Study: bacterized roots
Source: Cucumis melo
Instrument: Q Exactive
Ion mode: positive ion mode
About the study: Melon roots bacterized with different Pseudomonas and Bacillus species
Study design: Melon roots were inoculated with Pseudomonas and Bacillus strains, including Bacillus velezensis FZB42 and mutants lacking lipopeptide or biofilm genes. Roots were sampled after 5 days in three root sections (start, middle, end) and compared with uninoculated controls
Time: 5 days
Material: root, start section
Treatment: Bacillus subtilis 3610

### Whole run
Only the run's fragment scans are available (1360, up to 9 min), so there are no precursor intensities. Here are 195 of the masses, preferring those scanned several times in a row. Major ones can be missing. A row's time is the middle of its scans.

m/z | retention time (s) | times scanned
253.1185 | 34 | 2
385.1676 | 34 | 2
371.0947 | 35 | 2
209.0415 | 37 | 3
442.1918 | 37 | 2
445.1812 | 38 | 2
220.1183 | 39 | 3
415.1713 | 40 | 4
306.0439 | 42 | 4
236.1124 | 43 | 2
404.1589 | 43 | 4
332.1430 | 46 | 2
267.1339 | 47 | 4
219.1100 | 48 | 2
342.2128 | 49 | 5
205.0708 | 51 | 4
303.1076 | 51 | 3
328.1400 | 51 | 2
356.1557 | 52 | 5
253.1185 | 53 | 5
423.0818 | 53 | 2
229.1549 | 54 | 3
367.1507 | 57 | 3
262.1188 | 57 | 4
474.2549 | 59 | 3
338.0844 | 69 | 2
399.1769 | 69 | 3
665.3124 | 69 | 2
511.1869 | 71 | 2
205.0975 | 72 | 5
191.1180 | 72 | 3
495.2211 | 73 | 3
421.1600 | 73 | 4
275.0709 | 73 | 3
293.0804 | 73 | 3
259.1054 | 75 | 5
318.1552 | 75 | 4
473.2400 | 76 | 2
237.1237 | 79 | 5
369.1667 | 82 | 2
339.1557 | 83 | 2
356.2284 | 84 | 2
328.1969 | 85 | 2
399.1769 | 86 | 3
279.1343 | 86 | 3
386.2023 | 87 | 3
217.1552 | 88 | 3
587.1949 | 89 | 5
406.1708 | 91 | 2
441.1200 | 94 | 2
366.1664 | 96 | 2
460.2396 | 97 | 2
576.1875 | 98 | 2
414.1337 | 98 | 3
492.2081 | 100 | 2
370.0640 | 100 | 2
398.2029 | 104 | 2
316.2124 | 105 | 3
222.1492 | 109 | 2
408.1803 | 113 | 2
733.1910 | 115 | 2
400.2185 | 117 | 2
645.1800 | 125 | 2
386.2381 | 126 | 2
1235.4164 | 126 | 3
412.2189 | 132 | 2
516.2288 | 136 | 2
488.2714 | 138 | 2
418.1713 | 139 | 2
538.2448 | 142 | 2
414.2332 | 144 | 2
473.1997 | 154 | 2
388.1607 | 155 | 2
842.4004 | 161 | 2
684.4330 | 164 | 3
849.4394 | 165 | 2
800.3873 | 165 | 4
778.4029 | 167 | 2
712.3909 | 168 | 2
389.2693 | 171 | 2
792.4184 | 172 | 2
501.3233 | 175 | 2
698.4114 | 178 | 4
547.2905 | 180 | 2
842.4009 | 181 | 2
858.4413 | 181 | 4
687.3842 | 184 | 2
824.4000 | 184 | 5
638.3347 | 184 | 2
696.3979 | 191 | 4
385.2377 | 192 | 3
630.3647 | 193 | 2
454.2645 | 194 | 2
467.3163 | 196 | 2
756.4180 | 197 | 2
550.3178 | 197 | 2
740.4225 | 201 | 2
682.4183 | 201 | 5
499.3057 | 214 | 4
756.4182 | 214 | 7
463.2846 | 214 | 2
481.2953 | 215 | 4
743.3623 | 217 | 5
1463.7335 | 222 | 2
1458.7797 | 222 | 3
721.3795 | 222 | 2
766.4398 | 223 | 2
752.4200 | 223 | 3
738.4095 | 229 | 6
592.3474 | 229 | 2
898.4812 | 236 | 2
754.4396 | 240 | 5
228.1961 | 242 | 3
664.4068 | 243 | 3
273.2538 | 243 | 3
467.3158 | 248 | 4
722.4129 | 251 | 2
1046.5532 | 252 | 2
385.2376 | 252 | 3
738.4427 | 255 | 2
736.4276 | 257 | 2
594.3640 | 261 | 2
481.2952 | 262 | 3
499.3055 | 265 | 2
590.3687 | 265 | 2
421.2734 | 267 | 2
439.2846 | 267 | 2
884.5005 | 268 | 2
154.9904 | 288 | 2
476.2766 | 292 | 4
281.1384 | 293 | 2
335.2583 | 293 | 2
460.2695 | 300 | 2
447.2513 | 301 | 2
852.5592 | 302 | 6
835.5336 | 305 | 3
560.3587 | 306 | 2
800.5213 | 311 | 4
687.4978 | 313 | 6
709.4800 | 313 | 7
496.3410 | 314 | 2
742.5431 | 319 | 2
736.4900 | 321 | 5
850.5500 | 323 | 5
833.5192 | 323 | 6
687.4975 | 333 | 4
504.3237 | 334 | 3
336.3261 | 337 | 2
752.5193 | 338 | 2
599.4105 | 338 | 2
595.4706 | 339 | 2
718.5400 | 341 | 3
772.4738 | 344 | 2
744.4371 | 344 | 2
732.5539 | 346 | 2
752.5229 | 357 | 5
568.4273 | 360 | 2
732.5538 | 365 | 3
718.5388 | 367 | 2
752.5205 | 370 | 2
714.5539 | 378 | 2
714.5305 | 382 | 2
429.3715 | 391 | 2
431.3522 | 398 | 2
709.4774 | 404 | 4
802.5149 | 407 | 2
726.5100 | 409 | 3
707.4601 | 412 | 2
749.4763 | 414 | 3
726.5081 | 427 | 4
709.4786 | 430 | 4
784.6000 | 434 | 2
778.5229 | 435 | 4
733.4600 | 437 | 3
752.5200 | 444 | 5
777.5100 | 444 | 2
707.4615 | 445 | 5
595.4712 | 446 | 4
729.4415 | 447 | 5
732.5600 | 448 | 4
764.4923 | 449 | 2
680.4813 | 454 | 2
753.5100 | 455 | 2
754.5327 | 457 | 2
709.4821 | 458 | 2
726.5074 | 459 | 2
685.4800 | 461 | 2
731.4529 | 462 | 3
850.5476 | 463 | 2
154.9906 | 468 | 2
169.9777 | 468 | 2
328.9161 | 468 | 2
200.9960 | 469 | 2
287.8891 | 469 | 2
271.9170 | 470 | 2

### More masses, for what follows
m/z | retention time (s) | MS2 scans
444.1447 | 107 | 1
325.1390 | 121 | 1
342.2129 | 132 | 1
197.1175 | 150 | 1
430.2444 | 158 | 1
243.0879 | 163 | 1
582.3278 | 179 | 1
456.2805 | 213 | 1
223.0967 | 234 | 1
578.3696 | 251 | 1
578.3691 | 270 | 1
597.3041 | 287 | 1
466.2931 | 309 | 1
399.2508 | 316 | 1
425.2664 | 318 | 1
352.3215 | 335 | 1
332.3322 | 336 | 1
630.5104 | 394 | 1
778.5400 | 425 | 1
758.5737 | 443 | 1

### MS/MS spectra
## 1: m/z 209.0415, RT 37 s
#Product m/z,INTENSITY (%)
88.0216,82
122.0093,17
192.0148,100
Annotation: [M+H]+ of C6H12N2O2S2, probably 2-amino-3-(dimethylcarbamothioylsulfanyl)propanoic acid, CN(C)C(=S)SCC(N)C(=O)O. Confidence 0.75.
Annotated peaks: 192.0148 = C6H10NO2S2+ loss of NH3; 122.0093 = C3H8NS2+ loss of C3H5NO2; 88.0216 = C3H6NS+
Candidates for C6H12N2O2S2 [M+H]+, with the chance of each: 75% 2-amino-3-(dimethylcarbamothioylsulfanyl)propanoic acid, CN(C)C(=S)SCC(N)C(=O)O; 25% other

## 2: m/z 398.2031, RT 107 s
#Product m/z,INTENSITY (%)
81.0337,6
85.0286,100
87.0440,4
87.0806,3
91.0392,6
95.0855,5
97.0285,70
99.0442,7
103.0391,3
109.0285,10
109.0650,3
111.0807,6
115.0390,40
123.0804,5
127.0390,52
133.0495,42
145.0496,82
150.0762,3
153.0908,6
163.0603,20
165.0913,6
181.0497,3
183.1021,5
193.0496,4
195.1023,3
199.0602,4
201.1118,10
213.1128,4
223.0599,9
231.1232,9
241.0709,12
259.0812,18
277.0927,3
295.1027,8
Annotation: Tentatively C=C(C)CCOC1OC(COC2OCC(O)C(O)C2O)C(O)C(O)C1O or a related isomer (C16H28O10, [M+NH4]+). Confidence 0.52.
Annotated peaks: 295.1027 = C11H19O9+; 231.1232 = C11H19O5+; 201.1118 = C10H17O4+; 199.0602 = C9H11O5+; 193.0496 = C10H9O4+; 183.1021 = C10H15O3+; 165.0913 = C10H13O2+; 163.0603 = C6H11O5+; 153.0908 = C9H13O2+; 145.0496 = C6H9O4+; 133.0495 = C5H9O4+; 127.0390 = C6H7O3+; 123.0804 = C8H11O+; 115.0390 = C5H7O3+; 111.0807 = C7H11O+; 109.0285 = C6H5O2+; 99.0442 = C5H7O2+; 97.0285 = C5H5O2+; 95.0855 = C7H11+; 91.0392 = C3H7O3+; 85.0286 = C4H5O2+; 81.0337 = C5H5O+
Candidates for C16H28O10 [M+NH4]+, with the chance of each: 8% C=C(C)CCOC1OC(COC2OCC(O)C(O)C2O)C(O)C(O)C1O; 5% C=C(C)CCOC1OC(COC2OC(CO)C(O)C2O)C(O)C(O)C1O; 5% CCC=CCOC1OC(COC2OCC(O)C(O)C2O)C(O)C(O)C1O; 82% other

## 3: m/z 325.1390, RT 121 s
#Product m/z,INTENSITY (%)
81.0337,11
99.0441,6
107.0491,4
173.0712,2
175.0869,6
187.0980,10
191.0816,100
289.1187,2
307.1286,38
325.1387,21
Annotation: Tentatively Quinoxalinedione + 2Methyl +, Cc1cc2[nH]c(=O)c(=O)n(CC(O)C(O)C(O)CO)c2cc1C (C15H20N2O6, [M+H]+). This scan alone may not settle the call. Confidence 0.54.
Annotated peaks: 325.1387 = C15H21N2O6+ (precursor); 307.1286 = C15H19N2O5+ loss of H2O; 191.0816 = C10H11N2O2+; 175.0869 = C10H11N2O+; 107.0491 = C7H7O+; 99.0441 = C5H7O2+; 81.0337 = C5H5O+
Candidates for C15H20N2O6 [M+H]+, with the chance of each: 54% Quinoxalinedione + 2Methyl +, Cc1cc2[nH]c(=O)c(=O)n(CC(O)C(O)C(O)CO)c2cc1C; 46% other

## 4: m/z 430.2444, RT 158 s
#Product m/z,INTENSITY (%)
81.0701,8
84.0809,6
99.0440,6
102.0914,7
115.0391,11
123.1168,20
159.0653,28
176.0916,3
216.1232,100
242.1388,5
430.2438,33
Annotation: [M+H]+ of C21H35NO8, probably COC(=O)CCC(=O)OCCN1C(C)(C)CC(OC(=O)CCC(=O)OC)CC1(C)C. Confidence 0.78.
Annotated peaks: 430.2438 = C21H36NO8+ (precursor); 242.1388 = C12H20NO4+; 216.1232 = C10H18NO4+; 159.0653 = C7H11O4+ from *CCOC(=O)CCC(=O)OC; 123.1168 = C9H15+; 115.0391 = C5H7O3+ from *C(=O)CCC(=O)OC; 102.0914 = C5H12NO+; 99.0440 = C5H7O2+; 84.0809 = C5H10N+ tetrahydropyridinium (piperidine type); 81.0701 = C6H9+
Candidates for C21H35NO8 [M+H]+, with the chance of each: 78% COC(=O)CCC(=O)OCCN1C(C)(C)CC(OC(=O)CCC(=O)OC)CC1(C)C; 22% other

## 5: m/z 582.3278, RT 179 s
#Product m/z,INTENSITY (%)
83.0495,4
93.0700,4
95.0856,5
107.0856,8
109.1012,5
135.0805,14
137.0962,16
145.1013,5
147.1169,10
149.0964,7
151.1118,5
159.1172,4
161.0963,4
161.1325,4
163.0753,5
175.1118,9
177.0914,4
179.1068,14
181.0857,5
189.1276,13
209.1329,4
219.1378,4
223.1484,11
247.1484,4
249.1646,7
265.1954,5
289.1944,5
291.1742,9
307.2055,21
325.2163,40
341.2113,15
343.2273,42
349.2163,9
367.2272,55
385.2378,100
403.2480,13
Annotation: Tentatively CC(=O)C1C(O)CC2(C)C3CC=C4C(CC(OC5OC(CO)C(O)C(O)C5O)C(=O)C4(C)C)C3(C)C(=O)CC12C or a related isomer (C30H44O10, [M+NH4]+). Confidence 0.51. Likely class: Steroids and steroid derivatives.
Annotated peaks: 403.2480 = C24H35O5+; 385.2378 = C24H33O4+; 343.2273 = C22H31O3+; 341.2113 = C22H29O3+; 325.2163 = C22H29O2+; 307.2055 = C22H27O+; 291.1742 = C21H23O+; 289.1944 = C22H25+; 265.1954 = C20H25+; 249.1646 = C19H21+; 223.1484 = C17H19+; 219.1378 = C14H19O2+; 189.1276 = C13H17O+; 181.0857 = C10H13O3+; 179.1068 = C11H15O2+; 175.1118 = C12H15O+; 163.0753 = C10H11O2+; 161.0963 = C11H13O+; 151.1118 = C10H15O+; 149.0964 = C10H13O+; 147.1169 = C11H15+; 145.1013 = C11H13+; 137.0962 = C9H13O+; 135.0805 = C9H11O+; 109.1012 = C8H13+; 107.0856 = C8H11+; 95.0856 = C7H11+; 93.0700 = C7H9+; 83.0495 = C5H7O+
Candidates for C30H44O10 [M+NH4]+, with the chance of each: 39% CC(=O)C1C(O)CC2(C)C3CC=C4C(CC(OC5OC(CO)C(O)C(O)C5O)C(=O)C4(C)C)C3(C)C(=O)CC12C; 61% other

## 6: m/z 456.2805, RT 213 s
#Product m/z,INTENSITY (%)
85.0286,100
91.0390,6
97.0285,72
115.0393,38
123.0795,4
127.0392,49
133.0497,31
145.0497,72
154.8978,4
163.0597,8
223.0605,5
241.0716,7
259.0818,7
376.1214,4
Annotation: Tentatively CCCCCCCCOC1OC(COC2OC(C)C(O)C(O)C2O)C(O)C(O)C1O or a related isomer (C20H38O10, [M+NH4]+). Confidence 0.52.
Annotated peaks: 241.0716 = C11H13O6+; 223.0605 = C11H11O5+; 163.0597 = C6H11O5+; 145.0497 = C6H9O4+; 133.0497 = C5H9O4+; 127.0392 = C6H7O3+; 115.0393 = C5H7O3+; 97.0285 = C5H5O2+; 91.0390 = C3H7O3+; 85.0286 = C4H5O2+

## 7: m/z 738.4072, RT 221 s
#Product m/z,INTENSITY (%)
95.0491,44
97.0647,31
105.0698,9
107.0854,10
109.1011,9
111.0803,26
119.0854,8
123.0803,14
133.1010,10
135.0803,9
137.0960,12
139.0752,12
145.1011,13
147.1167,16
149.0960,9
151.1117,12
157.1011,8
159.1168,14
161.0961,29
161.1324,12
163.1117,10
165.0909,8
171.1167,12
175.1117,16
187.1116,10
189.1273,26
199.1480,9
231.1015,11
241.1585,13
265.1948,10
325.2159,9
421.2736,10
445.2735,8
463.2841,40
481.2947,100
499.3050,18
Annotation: Putatively Cucurbitacin B 2-O-beta-D-glucoside (C38H56O13, [M+NH4]+): CC(=O)OC(C)(C)C=CC(=O)C(C)(O)C1C(O)CC2(C)C3CC=C4C(CC(OC5OC(CO)C(O)C(O)C5O)C(=O)C4(C)C)C3(C)C(=O)CC12C A positional isomer or stereoisomer could give the same spectrum.
Annotated peaks: 481.2947 = C30H41O5+; 421.2736 = C28H37O3+; 325.2159 = C22H29O2+; 265.1948 = C20H25+; 241.1585 = C17H21O+; 231.1015 = C14H15O3+; 199.1480 = C15H19+; 189.1273 = C13H17O+; 187.1116 = C13H15O+; 175.1117 = C12H15O+; 171.1167 = C13H15+; 165.0909 = C10H13O2+; 163.1117 = C11H15O+; 161.1324 = C12H17+; 161.0961 = C11H13O+; 159.1168 = C12H15+; 157.1011 = C12H13+; 151.1117 = C10H15O+; 149.0960 = C10H13O+; 147.1167 = C11H15+; 145.1011 = C11H13+; 139.0752 = C8H11O2+; 137.0960 = C9H13O+; 135.0803 = C9H11O+; 133.1010 = C10H13+; 123.0803 = C8H11O+; 119.0854 = C9H11+; 111.0803 = C7H11O+; 109.1011 = C8H13+; 107.0854 = C8H11+; 97.0647 = C6H9O+; 95.0491 = C6H7O+

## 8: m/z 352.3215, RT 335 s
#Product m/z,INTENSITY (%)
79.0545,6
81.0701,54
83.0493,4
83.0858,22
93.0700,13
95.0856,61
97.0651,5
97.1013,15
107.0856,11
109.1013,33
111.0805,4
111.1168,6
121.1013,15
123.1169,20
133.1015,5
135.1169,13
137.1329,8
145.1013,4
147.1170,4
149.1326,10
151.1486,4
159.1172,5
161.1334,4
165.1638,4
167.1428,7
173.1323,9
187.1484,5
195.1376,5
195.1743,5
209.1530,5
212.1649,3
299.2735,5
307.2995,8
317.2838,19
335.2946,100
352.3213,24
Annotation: Tentatively the lipid FA 22:3 (C22H38O2, [M+NH4]+). Confidence 0.55.
Annotated peaks: 352.3213 = C22H42NO2+ (precursor); 335.2946 = C22H39O2+ loss of NH3; 317.2838 = C22H37O+ loss of H2O + NH3; 307.2995 = C21H39O+ loss of CH3NO; 299.2735 = C22H35+ loss of 2 H2O + NH3; 209.1530 = C13H21O2+; 195.1743 = C13H23O+; 195.1376 = C12H19O2+; 187.1484 = C14H19+; 173.1323 = C13H17+; 167.1428 = C11H19O+; 161.1334 = C12H17+; 159.1172 = C12H15+; 151.1486 = C11H19+; 149.1326 = C11H17+; 145.1013 = C11H13+; 137.1329 = C10H17+; 135.1169 = C10H15+; 133.1015 = C10H13+; 123.1169 = C9H15+; 121.1013 = C9H13+; 111.1168 = C8H15+; 111.0805 = C7H11O+; 109.1013 = C8H13+; 107.0856 = C8H11+; 97.1013 = C7H13+; 97.0651 = C6H9O+; 95.0856 = C7H11+; 93.0700 = C7H9+; 83.0858 = C6H11+; 81.0701 = C6H9+; 79.0545 = C6H7+

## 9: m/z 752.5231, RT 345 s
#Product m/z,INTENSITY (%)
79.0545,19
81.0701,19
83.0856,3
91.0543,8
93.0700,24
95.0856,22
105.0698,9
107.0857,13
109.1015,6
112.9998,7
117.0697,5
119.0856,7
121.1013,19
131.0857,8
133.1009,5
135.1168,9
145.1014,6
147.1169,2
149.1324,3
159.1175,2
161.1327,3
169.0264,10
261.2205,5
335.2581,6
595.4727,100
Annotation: Tentatively CCC=CCC=CCC=CCC=CCCCCC(=O)OC(COC(=O)CCCCCCCC=CCC=CCCCCCC)COP(=O)(O)OCC or a related isomer (C42H71O8P, [M+NH4]+). Confidence 0.52.
Annotated peaks: 335.2581 = C21H35O3+; 261.2205 = C18H29O+; 169.0264 = C4H10O5P+; 145.1014 = C11H13+; 135.1168 = C10H15+; 133.1009 = C10H13+; 131.0857 = C10H11+; 121.1013 = C9H13+; 119.0856 = C9H11+; 117.0697 = C9H9+; 112.9998 = CH6O4P+; 109.1015 = C8H13+; 107.0857 = C8H11+; 105.0698 = C8H9+; 95.0856 = C7H11+; 93.0700 = C7H9+; 91.0543 = C7H7+; 81.0701 = C6H9+; 79.0545 = C6H7+

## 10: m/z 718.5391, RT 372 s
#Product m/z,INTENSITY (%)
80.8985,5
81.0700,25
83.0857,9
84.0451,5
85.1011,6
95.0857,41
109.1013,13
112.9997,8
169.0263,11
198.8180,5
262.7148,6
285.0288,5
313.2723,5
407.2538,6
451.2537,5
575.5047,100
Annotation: Tentatively 1-palmitoyl-2-linoleoyl-glycero-3-phosphoethanol, CCCCCC=CCC=CCCCCCCCC(=O)OC(COC(=O)CCCCCCCCCCCCCCC)COP(=O)(O)OCC or a related isomer (C39H73O8P, [M+NH4]+). Confidence 0.64.
Annotated peaks: 575.5047 = C37H67O4+; 169.0263 = C4H10O5P+; 112.9997 = CH6O4P+; 109.1013 = C8H13+; 95.0857 = C7H11+; 85.1011 = C6H13+; 83.0857 = C6H11+; 81.0700 = C6H9+

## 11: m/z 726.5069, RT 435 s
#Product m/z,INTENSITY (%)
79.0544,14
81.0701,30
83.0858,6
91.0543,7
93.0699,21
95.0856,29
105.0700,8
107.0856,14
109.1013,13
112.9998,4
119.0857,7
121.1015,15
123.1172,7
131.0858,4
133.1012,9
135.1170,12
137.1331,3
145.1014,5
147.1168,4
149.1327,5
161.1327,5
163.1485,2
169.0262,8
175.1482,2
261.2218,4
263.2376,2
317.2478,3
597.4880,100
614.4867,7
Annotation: Tentatively CCC=CCC=CCC=CCCCCCCCC(=O)OC(COC(=O)CCCCCCCC=CCC=CCCCCC)COP(=O)(O)OC or a related isomer (C40H69O8P, [M+NH4]+). Confidence 0.66.
Annotated peaks: 169.0262 = C4H10O5P+; 161.1327 = C12H17+; 149.1327 = C11H17+; 147.1168 = C11H15+; 145.1014 = C11H13+; 135.1170 = C10H15+; 133.1012 = C10H13+; 123.1172 = C9H15+; 121.1015 = C9H13+; 119.0857 = C9H11+; 112.9998 = CH6O4P+; 109.1013 = C8H13+; 107.0856 = C8H11+; 105.0700 = C8H9+; 95.0856 = C7H11+; 93.0699 = C7H9+; 91.0543 = C7H7+; 83.0858 = C6H11+; 81.0701 = C6H9+; 79.0544 = C6H7+

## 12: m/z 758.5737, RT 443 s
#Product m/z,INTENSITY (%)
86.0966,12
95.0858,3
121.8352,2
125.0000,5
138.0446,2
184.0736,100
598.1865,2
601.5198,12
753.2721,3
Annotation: Fragments are those of a phosphatidylcholine. Mass fits PC 34:2, C42H80NO8P, as [M+H]+.
Annotated peaks: 601.5198 = C39H69O4+; 184.0736 = C5H15NO4P+; 125.0000 = C2H6O4P+; 86.0966 = C5H12N+

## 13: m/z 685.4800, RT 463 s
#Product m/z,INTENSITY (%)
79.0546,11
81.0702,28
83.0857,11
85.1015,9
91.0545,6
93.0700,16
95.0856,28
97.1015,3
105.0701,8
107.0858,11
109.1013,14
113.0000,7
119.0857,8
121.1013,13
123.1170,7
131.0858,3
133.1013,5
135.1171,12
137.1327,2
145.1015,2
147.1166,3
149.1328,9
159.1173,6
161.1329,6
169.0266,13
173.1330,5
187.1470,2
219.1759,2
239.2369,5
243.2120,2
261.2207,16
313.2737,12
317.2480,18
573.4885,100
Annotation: Tentatively CCC=CCC=CCC=CCCCCCCCC(=O)OC(COC(=O)CCCCCCCCCCCCCCC)COP(=O)(O)OC or a related isomer (C38H69O8P, [M+H]+). Confidence 0.56.
Annotated peaks: 573.4885 = C37H65O4+; 317.2480 = C21H33O2+; 313.2737 = C19H37O3+; 261.2207 = C18H29O+; 239.2369 = C16H31O+; 173.1330 = C13H17+; 169.0266 = C4H10O5P+; 161.1329 = C12H17+; 159.1173 = C12H15+; 149.1328 = C11H17+; 135.1171 = C10H15+; 133.1013 = C10H13+; 123.1170 = C9H15+; 121.1013 = C9H13+; 119.0857 = C9H11+; 113.0000 = CH6O4P+; 109.1013 = C8H13+; 107.0858 = C8H11+; 105.0701 = C8H9+; 95.0856 = C7H11+; 93.0700 = C7H9+; 91.0545 = C7H7+; 85.1015 = C6H13+; 83.0857 = C6H11+; 81.0702 = C6H9+; 79.0546 = C6H7+

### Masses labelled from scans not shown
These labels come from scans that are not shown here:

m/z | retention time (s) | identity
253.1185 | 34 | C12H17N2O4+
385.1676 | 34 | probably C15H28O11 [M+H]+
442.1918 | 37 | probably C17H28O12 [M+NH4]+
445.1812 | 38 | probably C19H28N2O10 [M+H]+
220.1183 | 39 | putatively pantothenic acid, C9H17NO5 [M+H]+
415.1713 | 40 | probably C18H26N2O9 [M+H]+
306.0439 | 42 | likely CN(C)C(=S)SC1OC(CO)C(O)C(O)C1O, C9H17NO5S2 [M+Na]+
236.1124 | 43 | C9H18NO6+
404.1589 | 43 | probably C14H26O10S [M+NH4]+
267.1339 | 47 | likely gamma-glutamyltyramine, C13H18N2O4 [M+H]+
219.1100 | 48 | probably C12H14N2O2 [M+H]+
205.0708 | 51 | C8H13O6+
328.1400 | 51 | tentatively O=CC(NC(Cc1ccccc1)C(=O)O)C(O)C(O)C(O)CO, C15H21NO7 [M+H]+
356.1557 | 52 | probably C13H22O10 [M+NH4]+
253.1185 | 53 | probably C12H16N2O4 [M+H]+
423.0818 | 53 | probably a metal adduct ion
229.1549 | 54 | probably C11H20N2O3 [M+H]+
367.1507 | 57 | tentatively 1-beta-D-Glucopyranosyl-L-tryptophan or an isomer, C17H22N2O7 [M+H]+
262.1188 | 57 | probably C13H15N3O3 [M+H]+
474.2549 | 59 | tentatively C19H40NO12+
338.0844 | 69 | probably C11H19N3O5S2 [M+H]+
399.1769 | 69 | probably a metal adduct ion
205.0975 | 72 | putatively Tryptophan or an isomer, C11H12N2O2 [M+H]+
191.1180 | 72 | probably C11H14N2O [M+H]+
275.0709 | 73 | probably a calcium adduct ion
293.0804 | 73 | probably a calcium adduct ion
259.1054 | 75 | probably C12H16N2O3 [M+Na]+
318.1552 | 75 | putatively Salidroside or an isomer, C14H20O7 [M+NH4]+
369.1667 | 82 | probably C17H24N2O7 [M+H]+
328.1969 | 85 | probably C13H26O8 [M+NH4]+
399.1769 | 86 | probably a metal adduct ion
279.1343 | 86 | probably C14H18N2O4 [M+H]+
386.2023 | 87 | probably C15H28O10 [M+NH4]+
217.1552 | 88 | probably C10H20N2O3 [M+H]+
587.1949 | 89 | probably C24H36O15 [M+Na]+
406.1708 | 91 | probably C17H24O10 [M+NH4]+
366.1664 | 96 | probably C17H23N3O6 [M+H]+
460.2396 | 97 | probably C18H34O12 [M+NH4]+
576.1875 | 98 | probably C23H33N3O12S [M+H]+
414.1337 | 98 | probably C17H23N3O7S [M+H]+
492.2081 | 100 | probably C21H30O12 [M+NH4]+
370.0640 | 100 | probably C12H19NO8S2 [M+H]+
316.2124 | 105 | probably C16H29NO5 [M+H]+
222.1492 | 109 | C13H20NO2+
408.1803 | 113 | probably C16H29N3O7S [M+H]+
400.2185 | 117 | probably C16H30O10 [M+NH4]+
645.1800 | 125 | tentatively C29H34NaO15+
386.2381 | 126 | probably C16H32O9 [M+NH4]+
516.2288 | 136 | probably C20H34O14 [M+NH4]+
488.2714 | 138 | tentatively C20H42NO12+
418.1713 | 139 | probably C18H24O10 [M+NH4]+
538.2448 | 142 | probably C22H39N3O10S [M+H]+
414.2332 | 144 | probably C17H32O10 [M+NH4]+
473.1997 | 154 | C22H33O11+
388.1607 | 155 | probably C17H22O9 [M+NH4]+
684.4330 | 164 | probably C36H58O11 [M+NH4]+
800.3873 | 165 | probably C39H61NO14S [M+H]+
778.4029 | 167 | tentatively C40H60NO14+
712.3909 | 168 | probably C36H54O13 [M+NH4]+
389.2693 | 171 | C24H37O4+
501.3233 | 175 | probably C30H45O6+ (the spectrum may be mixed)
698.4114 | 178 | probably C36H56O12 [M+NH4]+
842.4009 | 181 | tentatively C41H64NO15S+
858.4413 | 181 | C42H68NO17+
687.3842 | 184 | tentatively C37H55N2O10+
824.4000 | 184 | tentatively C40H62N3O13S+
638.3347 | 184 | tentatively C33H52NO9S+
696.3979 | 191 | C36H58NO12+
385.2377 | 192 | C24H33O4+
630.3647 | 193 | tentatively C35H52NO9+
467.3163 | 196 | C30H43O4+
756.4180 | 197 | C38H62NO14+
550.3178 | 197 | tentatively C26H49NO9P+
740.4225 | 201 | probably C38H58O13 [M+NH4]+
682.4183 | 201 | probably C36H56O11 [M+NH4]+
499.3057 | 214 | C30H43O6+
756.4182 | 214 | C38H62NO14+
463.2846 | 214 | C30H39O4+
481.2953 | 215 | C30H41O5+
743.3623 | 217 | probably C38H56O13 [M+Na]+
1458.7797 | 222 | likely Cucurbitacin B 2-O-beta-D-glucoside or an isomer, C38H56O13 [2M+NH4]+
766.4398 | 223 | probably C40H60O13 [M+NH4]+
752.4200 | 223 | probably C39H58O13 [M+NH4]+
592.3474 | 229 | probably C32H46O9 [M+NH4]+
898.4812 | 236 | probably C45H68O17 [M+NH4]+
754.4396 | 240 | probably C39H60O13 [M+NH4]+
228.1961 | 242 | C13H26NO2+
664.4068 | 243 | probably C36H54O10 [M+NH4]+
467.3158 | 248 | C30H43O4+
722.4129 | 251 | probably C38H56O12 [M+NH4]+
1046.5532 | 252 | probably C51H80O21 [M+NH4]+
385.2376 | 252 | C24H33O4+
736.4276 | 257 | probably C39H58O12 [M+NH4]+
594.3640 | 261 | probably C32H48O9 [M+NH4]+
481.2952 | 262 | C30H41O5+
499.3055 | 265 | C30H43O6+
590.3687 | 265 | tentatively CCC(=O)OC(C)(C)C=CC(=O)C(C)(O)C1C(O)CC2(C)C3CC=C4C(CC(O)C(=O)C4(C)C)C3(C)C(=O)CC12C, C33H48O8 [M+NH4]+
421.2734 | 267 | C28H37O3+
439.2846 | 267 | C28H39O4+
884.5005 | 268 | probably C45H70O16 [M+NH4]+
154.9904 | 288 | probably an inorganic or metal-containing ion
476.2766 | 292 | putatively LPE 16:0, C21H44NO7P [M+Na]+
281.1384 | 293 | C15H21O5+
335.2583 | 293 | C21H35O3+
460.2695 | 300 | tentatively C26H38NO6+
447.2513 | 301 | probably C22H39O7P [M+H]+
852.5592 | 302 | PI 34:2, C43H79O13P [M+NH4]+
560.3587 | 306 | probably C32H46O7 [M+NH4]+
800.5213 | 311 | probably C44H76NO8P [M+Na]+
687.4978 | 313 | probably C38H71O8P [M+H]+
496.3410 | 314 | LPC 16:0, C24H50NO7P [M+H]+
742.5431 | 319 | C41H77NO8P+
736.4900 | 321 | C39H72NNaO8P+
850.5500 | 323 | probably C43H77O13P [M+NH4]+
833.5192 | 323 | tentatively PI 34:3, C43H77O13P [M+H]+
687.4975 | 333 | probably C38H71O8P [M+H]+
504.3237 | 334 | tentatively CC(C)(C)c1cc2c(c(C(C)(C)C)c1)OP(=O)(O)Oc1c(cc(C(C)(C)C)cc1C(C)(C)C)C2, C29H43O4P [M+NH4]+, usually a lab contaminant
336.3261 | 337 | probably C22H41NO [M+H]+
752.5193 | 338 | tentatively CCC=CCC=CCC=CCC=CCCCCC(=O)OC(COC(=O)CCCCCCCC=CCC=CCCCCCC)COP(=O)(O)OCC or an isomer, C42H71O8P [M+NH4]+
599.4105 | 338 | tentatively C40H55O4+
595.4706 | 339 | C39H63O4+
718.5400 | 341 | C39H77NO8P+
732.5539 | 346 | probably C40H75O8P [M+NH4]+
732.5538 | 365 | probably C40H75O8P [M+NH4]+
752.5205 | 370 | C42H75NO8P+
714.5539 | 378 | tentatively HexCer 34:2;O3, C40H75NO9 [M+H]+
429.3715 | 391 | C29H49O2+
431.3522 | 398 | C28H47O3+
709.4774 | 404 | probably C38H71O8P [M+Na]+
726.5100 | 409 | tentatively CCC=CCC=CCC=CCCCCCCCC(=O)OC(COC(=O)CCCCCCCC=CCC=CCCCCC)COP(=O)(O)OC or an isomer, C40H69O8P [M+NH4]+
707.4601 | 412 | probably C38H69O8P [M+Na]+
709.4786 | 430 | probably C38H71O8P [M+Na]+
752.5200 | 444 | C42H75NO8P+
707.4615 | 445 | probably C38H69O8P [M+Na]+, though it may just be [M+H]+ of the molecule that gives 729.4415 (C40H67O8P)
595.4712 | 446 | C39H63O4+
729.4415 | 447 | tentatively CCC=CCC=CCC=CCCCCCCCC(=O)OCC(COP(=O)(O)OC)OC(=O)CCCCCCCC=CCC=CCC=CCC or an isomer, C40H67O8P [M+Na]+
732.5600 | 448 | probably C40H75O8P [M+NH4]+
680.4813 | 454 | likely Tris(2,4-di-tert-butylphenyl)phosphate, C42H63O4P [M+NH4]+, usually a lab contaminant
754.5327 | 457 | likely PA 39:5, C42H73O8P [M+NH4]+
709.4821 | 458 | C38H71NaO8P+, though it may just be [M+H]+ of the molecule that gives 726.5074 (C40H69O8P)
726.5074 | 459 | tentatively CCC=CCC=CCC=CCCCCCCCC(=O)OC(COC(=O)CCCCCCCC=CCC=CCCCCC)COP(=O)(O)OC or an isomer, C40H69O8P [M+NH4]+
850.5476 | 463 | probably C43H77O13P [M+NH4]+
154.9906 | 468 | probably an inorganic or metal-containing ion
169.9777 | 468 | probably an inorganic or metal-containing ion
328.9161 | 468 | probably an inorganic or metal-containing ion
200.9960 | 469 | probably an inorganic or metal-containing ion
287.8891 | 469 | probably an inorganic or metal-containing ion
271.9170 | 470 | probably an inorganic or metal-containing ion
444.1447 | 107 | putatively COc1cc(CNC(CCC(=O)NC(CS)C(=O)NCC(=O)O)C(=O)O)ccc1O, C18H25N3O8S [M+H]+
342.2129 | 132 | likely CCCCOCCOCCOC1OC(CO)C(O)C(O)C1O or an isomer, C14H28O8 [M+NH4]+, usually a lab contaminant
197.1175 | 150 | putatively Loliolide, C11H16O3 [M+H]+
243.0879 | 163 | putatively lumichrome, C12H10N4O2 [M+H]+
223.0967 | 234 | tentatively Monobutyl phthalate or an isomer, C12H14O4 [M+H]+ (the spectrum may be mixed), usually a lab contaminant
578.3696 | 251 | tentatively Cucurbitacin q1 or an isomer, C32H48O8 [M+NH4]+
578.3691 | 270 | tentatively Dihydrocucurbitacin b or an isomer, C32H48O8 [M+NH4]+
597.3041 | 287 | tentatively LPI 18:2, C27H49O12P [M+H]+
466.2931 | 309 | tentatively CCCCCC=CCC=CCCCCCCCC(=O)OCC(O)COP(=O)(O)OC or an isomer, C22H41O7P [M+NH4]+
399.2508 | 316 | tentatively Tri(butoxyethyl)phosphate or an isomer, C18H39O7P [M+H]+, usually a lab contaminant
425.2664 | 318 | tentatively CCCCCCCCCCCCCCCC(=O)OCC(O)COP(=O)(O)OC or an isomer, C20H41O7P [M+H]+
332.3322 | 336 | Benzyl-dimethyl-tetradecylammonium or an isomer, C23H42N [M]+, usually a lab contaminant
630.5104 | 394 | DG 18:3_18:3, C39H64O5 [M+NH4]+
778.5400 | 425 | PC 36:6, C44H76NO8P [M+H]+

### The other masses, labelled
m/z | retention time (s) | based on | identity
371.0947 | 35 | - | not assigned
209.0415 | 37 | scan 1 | likely 2-amino-3-(dimethylcarbamothioylsulfanyl)propanoic acid, C6H12N2O2S2 [M+H]+
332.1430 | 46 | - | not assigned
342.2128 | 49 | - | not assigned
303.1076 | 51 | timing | probably [M+H-2H2O]+ of the molecule that gives 356.1557 (C13H22O10)
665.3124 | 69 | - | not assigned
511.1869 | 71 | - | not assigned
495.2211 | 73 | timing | probably [2M+Na]+ of the molecule that gives 259.1054 (C12H16N2O3)
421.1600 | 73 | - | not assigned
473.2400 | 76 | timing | probably [2M+H]+ of the molecule that gives 259.1054 (C12H16N2O3)
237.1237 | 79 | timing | probably [M+H]+ of the molecule that gives 259.1054 (C12H16N2O3)
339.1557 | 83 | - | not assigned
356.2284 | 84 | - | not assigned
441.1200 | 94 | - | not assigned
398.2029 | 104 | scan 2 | tentatively C=C(C)CCOC1OC(COC2OCC(O)C(O)C2O)C(O)C(O)C1O or an isomer, C16H28O10 [M+NH4]+
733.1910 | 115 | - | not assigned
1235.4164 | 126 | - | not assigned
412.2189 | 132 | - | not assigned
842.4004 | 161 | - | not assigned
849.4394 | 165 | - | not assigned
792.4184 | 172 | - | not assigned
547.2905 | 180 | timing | probably [M+H-H2O]+ of the molecule that gives 582.3278 (C30H44O10)
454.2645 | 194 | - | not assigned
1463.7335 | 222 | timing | probably [2M+Na]+ of the molecule that gives 1458.7797 (likely Cucurbitacin B 2-O-beta-D-glucoside or an isomer)
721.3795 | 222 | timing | probably [M+H]+ of the molecule that gives 1458.7797 (likely Cucurbitacin B 2-O-beta-D-glucoside or an isomer)
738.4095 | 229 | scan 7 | putatively Cucurbitacin B 2-O-beta-D-glucoside or an isomer, C38H56O13 [M+NH4]+
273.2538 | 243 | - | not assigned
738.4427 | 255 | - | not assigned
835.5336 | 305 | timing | probably [M+H]+ of the molecule that gives 852.5592 (PI 34:2)
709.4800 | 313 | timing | probably [M+Na]+ of the molecule that gives 687.4978 (C38H71O8P)
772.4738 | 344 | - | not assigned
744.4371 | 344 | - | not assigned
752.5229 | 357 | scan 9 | tentatively CCC=CCC=CCC=CCC=CCCCCC(=O)OC(COC(=O)CCCCCCCC=CCC=CCCCCCC)COP(=O)(O)OCC or an isomer, C42H71O8P [M+NH4]+
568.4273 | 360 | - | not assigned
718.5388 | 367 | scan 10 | tentatively 1-palmitoyl-2-linoleoyl-glycero-3-phosphoethanol or an isomer, C39H73O8P [M+NH4]+
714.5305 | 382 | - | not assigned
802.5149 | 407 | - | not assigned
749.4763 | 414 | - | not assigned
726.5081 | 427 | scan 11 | tentatively CCC=CCC=CCC=CCCCCCCCC(=O)OC(COC(=O)CCCCCCCC=CCC=CCCCCC)COP(=O)(O)OC or an isomer, C40H69O8P [M+NH4]+
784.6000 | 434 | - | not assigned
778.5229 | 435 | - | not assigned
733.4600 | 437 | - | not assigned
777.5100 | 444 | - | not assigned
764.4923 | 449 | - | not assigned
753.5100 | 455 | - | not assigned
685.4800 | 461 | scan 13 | tentatively CCC=CCC=CCC=CCCCCCCCC(=O)OC(COC(=O)CCCCCCCCCCCCCCC)COP(=O)(O)OC or an isomer, C38H69O8P [M+H]+
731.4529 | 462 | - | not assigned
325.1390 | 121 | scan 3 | tentatively Quinoxalinedione + 2Methyl +, C15H20N2O6 [M+H]+
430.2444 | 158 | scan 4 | likely COC(=O)CCC(=O)OCCN1C(C)(C)CC(OC(=O)CCC(=O)OC)CC1(C)C, C21H35NO8 [M+H]+, usually a lab contaminant
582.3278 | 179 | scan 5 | tentatively CC(=O)C1C(O)CC2(C)C3CC=C4C(CC(OC5OC(CO)C(O)C(O)C5O)C(=O)C4(C)C)C3(C)C(=O)CC12C or an isomer, C30H44O10 [M+NH4]+
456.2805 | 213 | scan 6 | tentatively CCCCCCCCOC1OC(COC2OC(C)C(O)C(O)C2O)C(O)C(O)C1O or an isomer, C20H38O10 [M+NH4]+
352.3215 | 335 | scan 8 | tentatively FA 22:3, C22H38O2 [M+NH4]+
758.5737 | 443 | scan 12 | PC 34:2, C42H80NO8P [M+H]+

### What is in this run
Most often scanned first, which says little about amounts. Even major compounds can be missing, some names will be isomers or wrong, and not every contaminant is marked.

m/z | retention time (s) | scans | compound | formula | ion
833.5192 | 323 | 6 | tentatively PI 34:3 | C43H77O13P | [M+H]+
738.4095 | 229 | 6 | putatively Cucurbitacin B 2-O-beta-D-glucoside or an isomer | C38H56O13 | [M+NH4]+
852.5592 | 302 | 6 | PI 34:2 | C43H79O13P | [M+NH4]+
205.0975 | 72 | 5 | putatively Tryptophan or an isomer | C11H12N2O2 | [M+H]+
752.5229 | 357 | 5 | tentatively CCC=CCC=CCC=CCC=CCCCCC(=O)OC(COC(=O)CCCCCCCC=CCC=CCCCCCC)COP(=O)(O)OCC or an isomer | C42H71O8P | [M+NH4]+
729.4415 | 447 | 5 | tentatively CCC=CCC=CCC=CCCCCCCCC(=O)OCC(COP(=O)(O)OC)OC(=O)CCCCCCCC=CCC=CCC=CCC or an isomer | C40H67O8P | [M+Na]+
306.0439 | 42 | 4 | likely CN(C)C(=S)SC1OC(CO)C(O)C(O)C1O | C9H17NO5S2 | [M+Na]+
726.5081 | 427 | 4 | tentatively CCC=CCC=CCC=CCCCCCCCC(=O)OC(COC(=O)CCCCCCCC=CCC=CCCCCC)COP(=O)(O)OC or an isomer | C40H69O8P | [M+NH4]+
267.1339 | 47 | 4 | likely gamma-glutamyltyramine | C13H18N2O4 | [M+H]+
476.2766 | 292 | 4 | putatively LPE 16:0 | C21H44NO7P | [M+Na]+
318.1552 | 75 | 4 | putatively Salidroside or an isomer | C14H20O7 | [M+NH4]+
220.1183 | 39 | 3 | putatively pantothenic acid | C9H17NO5 | [M+H]+
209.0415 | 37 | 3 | likely 2-amino-3-(dimethylcarbamothioylsulfanyl)propanoic acid | C6H12N2O2S2 | [M+H]+
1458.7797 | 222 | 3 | likely Cucurbitacin B 2-O-beta-D-glucoside or an isomer | C38H56O13 | [2M+NH4]+
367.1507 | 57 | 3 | tentatively 1-beta-D-Glucopyranosyl-L-tryptophan or an isomer | C17H22N2O7 | [M+H]+
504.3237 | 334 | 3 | tentatively CC(C)(C)c1cc2c(c(C(C)(C)C)c1)OP(=O)(O)Oc1c(cc(C(C)(C)C)cc1C(C)(C)C)C2, usually a lab contaminant | C29H43O4P | [M+NH4]+
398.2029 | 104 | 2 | tentatively C=C(C)CCOC1OC(COC2OCC(O)C(O)C2O)C(O)C(O)C1O or an isomer | C16H28O10 | [M+NH4]+
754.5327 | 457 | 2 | likely PA 39:5 | C42H73O8P | [M+NH4]+
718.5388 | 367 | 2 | tentatively 1-palmitoyl-2-linoleoyl-glycero-3-phosphoethanol or an isomer | C39H73O8P | [M+NH4]+
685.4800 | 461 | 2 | tentatively CCC=CCC=CCC=CCCCCCCCC(=O)OC(COC(=O)CCCCCCCCCCCCCCC)COP(=O)(O)OC or an isomer | C38H69O8P | [M+H]+
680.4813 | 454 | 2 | likely Tris(2,4-di-tert-butylphenyl)phosphate, usually a lab contaminant | C42H63O4P | [M+NH4]+
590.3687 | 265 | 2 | tentatively CCC(=O)OC(C)(C)C=CC(=O)C(C)(O)C1C(O)CC2(C)C3CC=C4C(CC(O)C(=O)C4(C)C)C3(C)C(=O)CC12C | C33H48O8 | [M+NH4]+
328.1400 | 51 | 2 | tentatively O=CC(NC(Cc1ccccc1)C(=O)O)C(O)C(O)C(O)CO | C15H21NO7 | [M+H]+
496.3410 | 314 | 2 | LPC 16:0 | C24H50NO7P | [M+H]+
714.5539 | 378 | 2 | tentatively HexCer 34:2;O3 | C40H75NO9 | [M+H]+
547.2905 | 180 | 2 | tentatively CC(=O)C1C(O)CC2(C)C3CC=C4C(CC(OC5OC(CO)C(O)C(O)C5O)C(=O)C4(C)C)C3(C)C(=O)CC12C or an isomer | C30H44O10 | probably [M+H-H2O]+
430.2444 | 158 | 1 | likely COC(=O)CCC(=O)OCCN1C(C)(C)CC(OC(=O)CCC(=O)OC)CC1(C)C, usually a lab contaminant | C21H35NO8 | [M+H]+
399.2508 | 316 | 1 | tentatively Tri(butoxyethyl)phosphate or an isomer, usually a lab contaminant | C18H39O7P | [M+H]+
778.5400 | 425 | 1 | PC 36:6 | C44H76NO8P | [M+H]+
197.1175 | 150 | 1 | putatively Loliolide | C11H16O3 | [M+H]+
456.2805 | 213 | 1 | tentatively CCCCCCCCOC1OC(COC2OC(C)C(O)C(O)C2O)C(O)C(O)C1O or an isomer | C20H38O10 | [M+NH4]+
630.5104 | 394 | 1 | DG 18:3_18:3 | C39H64O5 | [M+NH4]+
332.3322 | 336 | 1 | Benzyl-dimethyl-tetradecylammonium or an isomer, usually a lab contaminant | C23H42N | [M]+
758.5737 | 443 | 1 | PC 34:2 | C42H80NO8P | [M+H]+
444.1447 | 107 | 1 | putatively COc1cc(CNC(CCC(=O)NC(CS)C(=O)NCC(=O)O)C(=O)O)ccc1O | C18H25N3O8S | [M+H]+
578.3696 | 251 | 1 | tentatively Cucurbitacin q1 or an isomer | C32H48O8 | [M+NH4]+
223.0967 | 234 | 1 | tentatively Monobutyl phthalate or an isomer (the spectrum may be mixed), usually a lab contaminant | C12H14O4 | [M+H]+
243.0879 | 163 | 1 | putatively lumichrome | C12H10N4O2 | [M+H]+
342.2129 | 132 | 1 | likely CCCCOCCOCCOC1OC(CO)C(O)C(O)C1O or an isomer, usually a lab contaminant | C14H28O8 | [M+NH4]+
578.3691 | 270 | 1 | tentatively Dihydrocucurbitacin b or an isomer | C32H48O8 | [M+NH4]+
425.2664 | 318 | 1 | tentatively CCCCCCCCCCCCCCCC(=O)OCC(O)COP(=O)(O)OC or an isomer | C20H41O7P | [M+H]+
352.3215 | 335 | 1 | tentatively FA 22:3 | C22H38O2 | [M+NH4]+
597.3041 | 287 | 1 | tentatively LPI 18:2 | C27H49O12P | [M+H]+
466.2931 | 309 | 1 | tentatively CCCCCC=CCC=CCCCCCCCC(=O)OCC(O)COP(=O)(O)OC or an isomer | C22H41O7P | [M+NH4]+
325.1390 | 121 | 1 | tentatively Quinoxalinedione + 2Methyl + | C15H20N2O6 | [M+H]+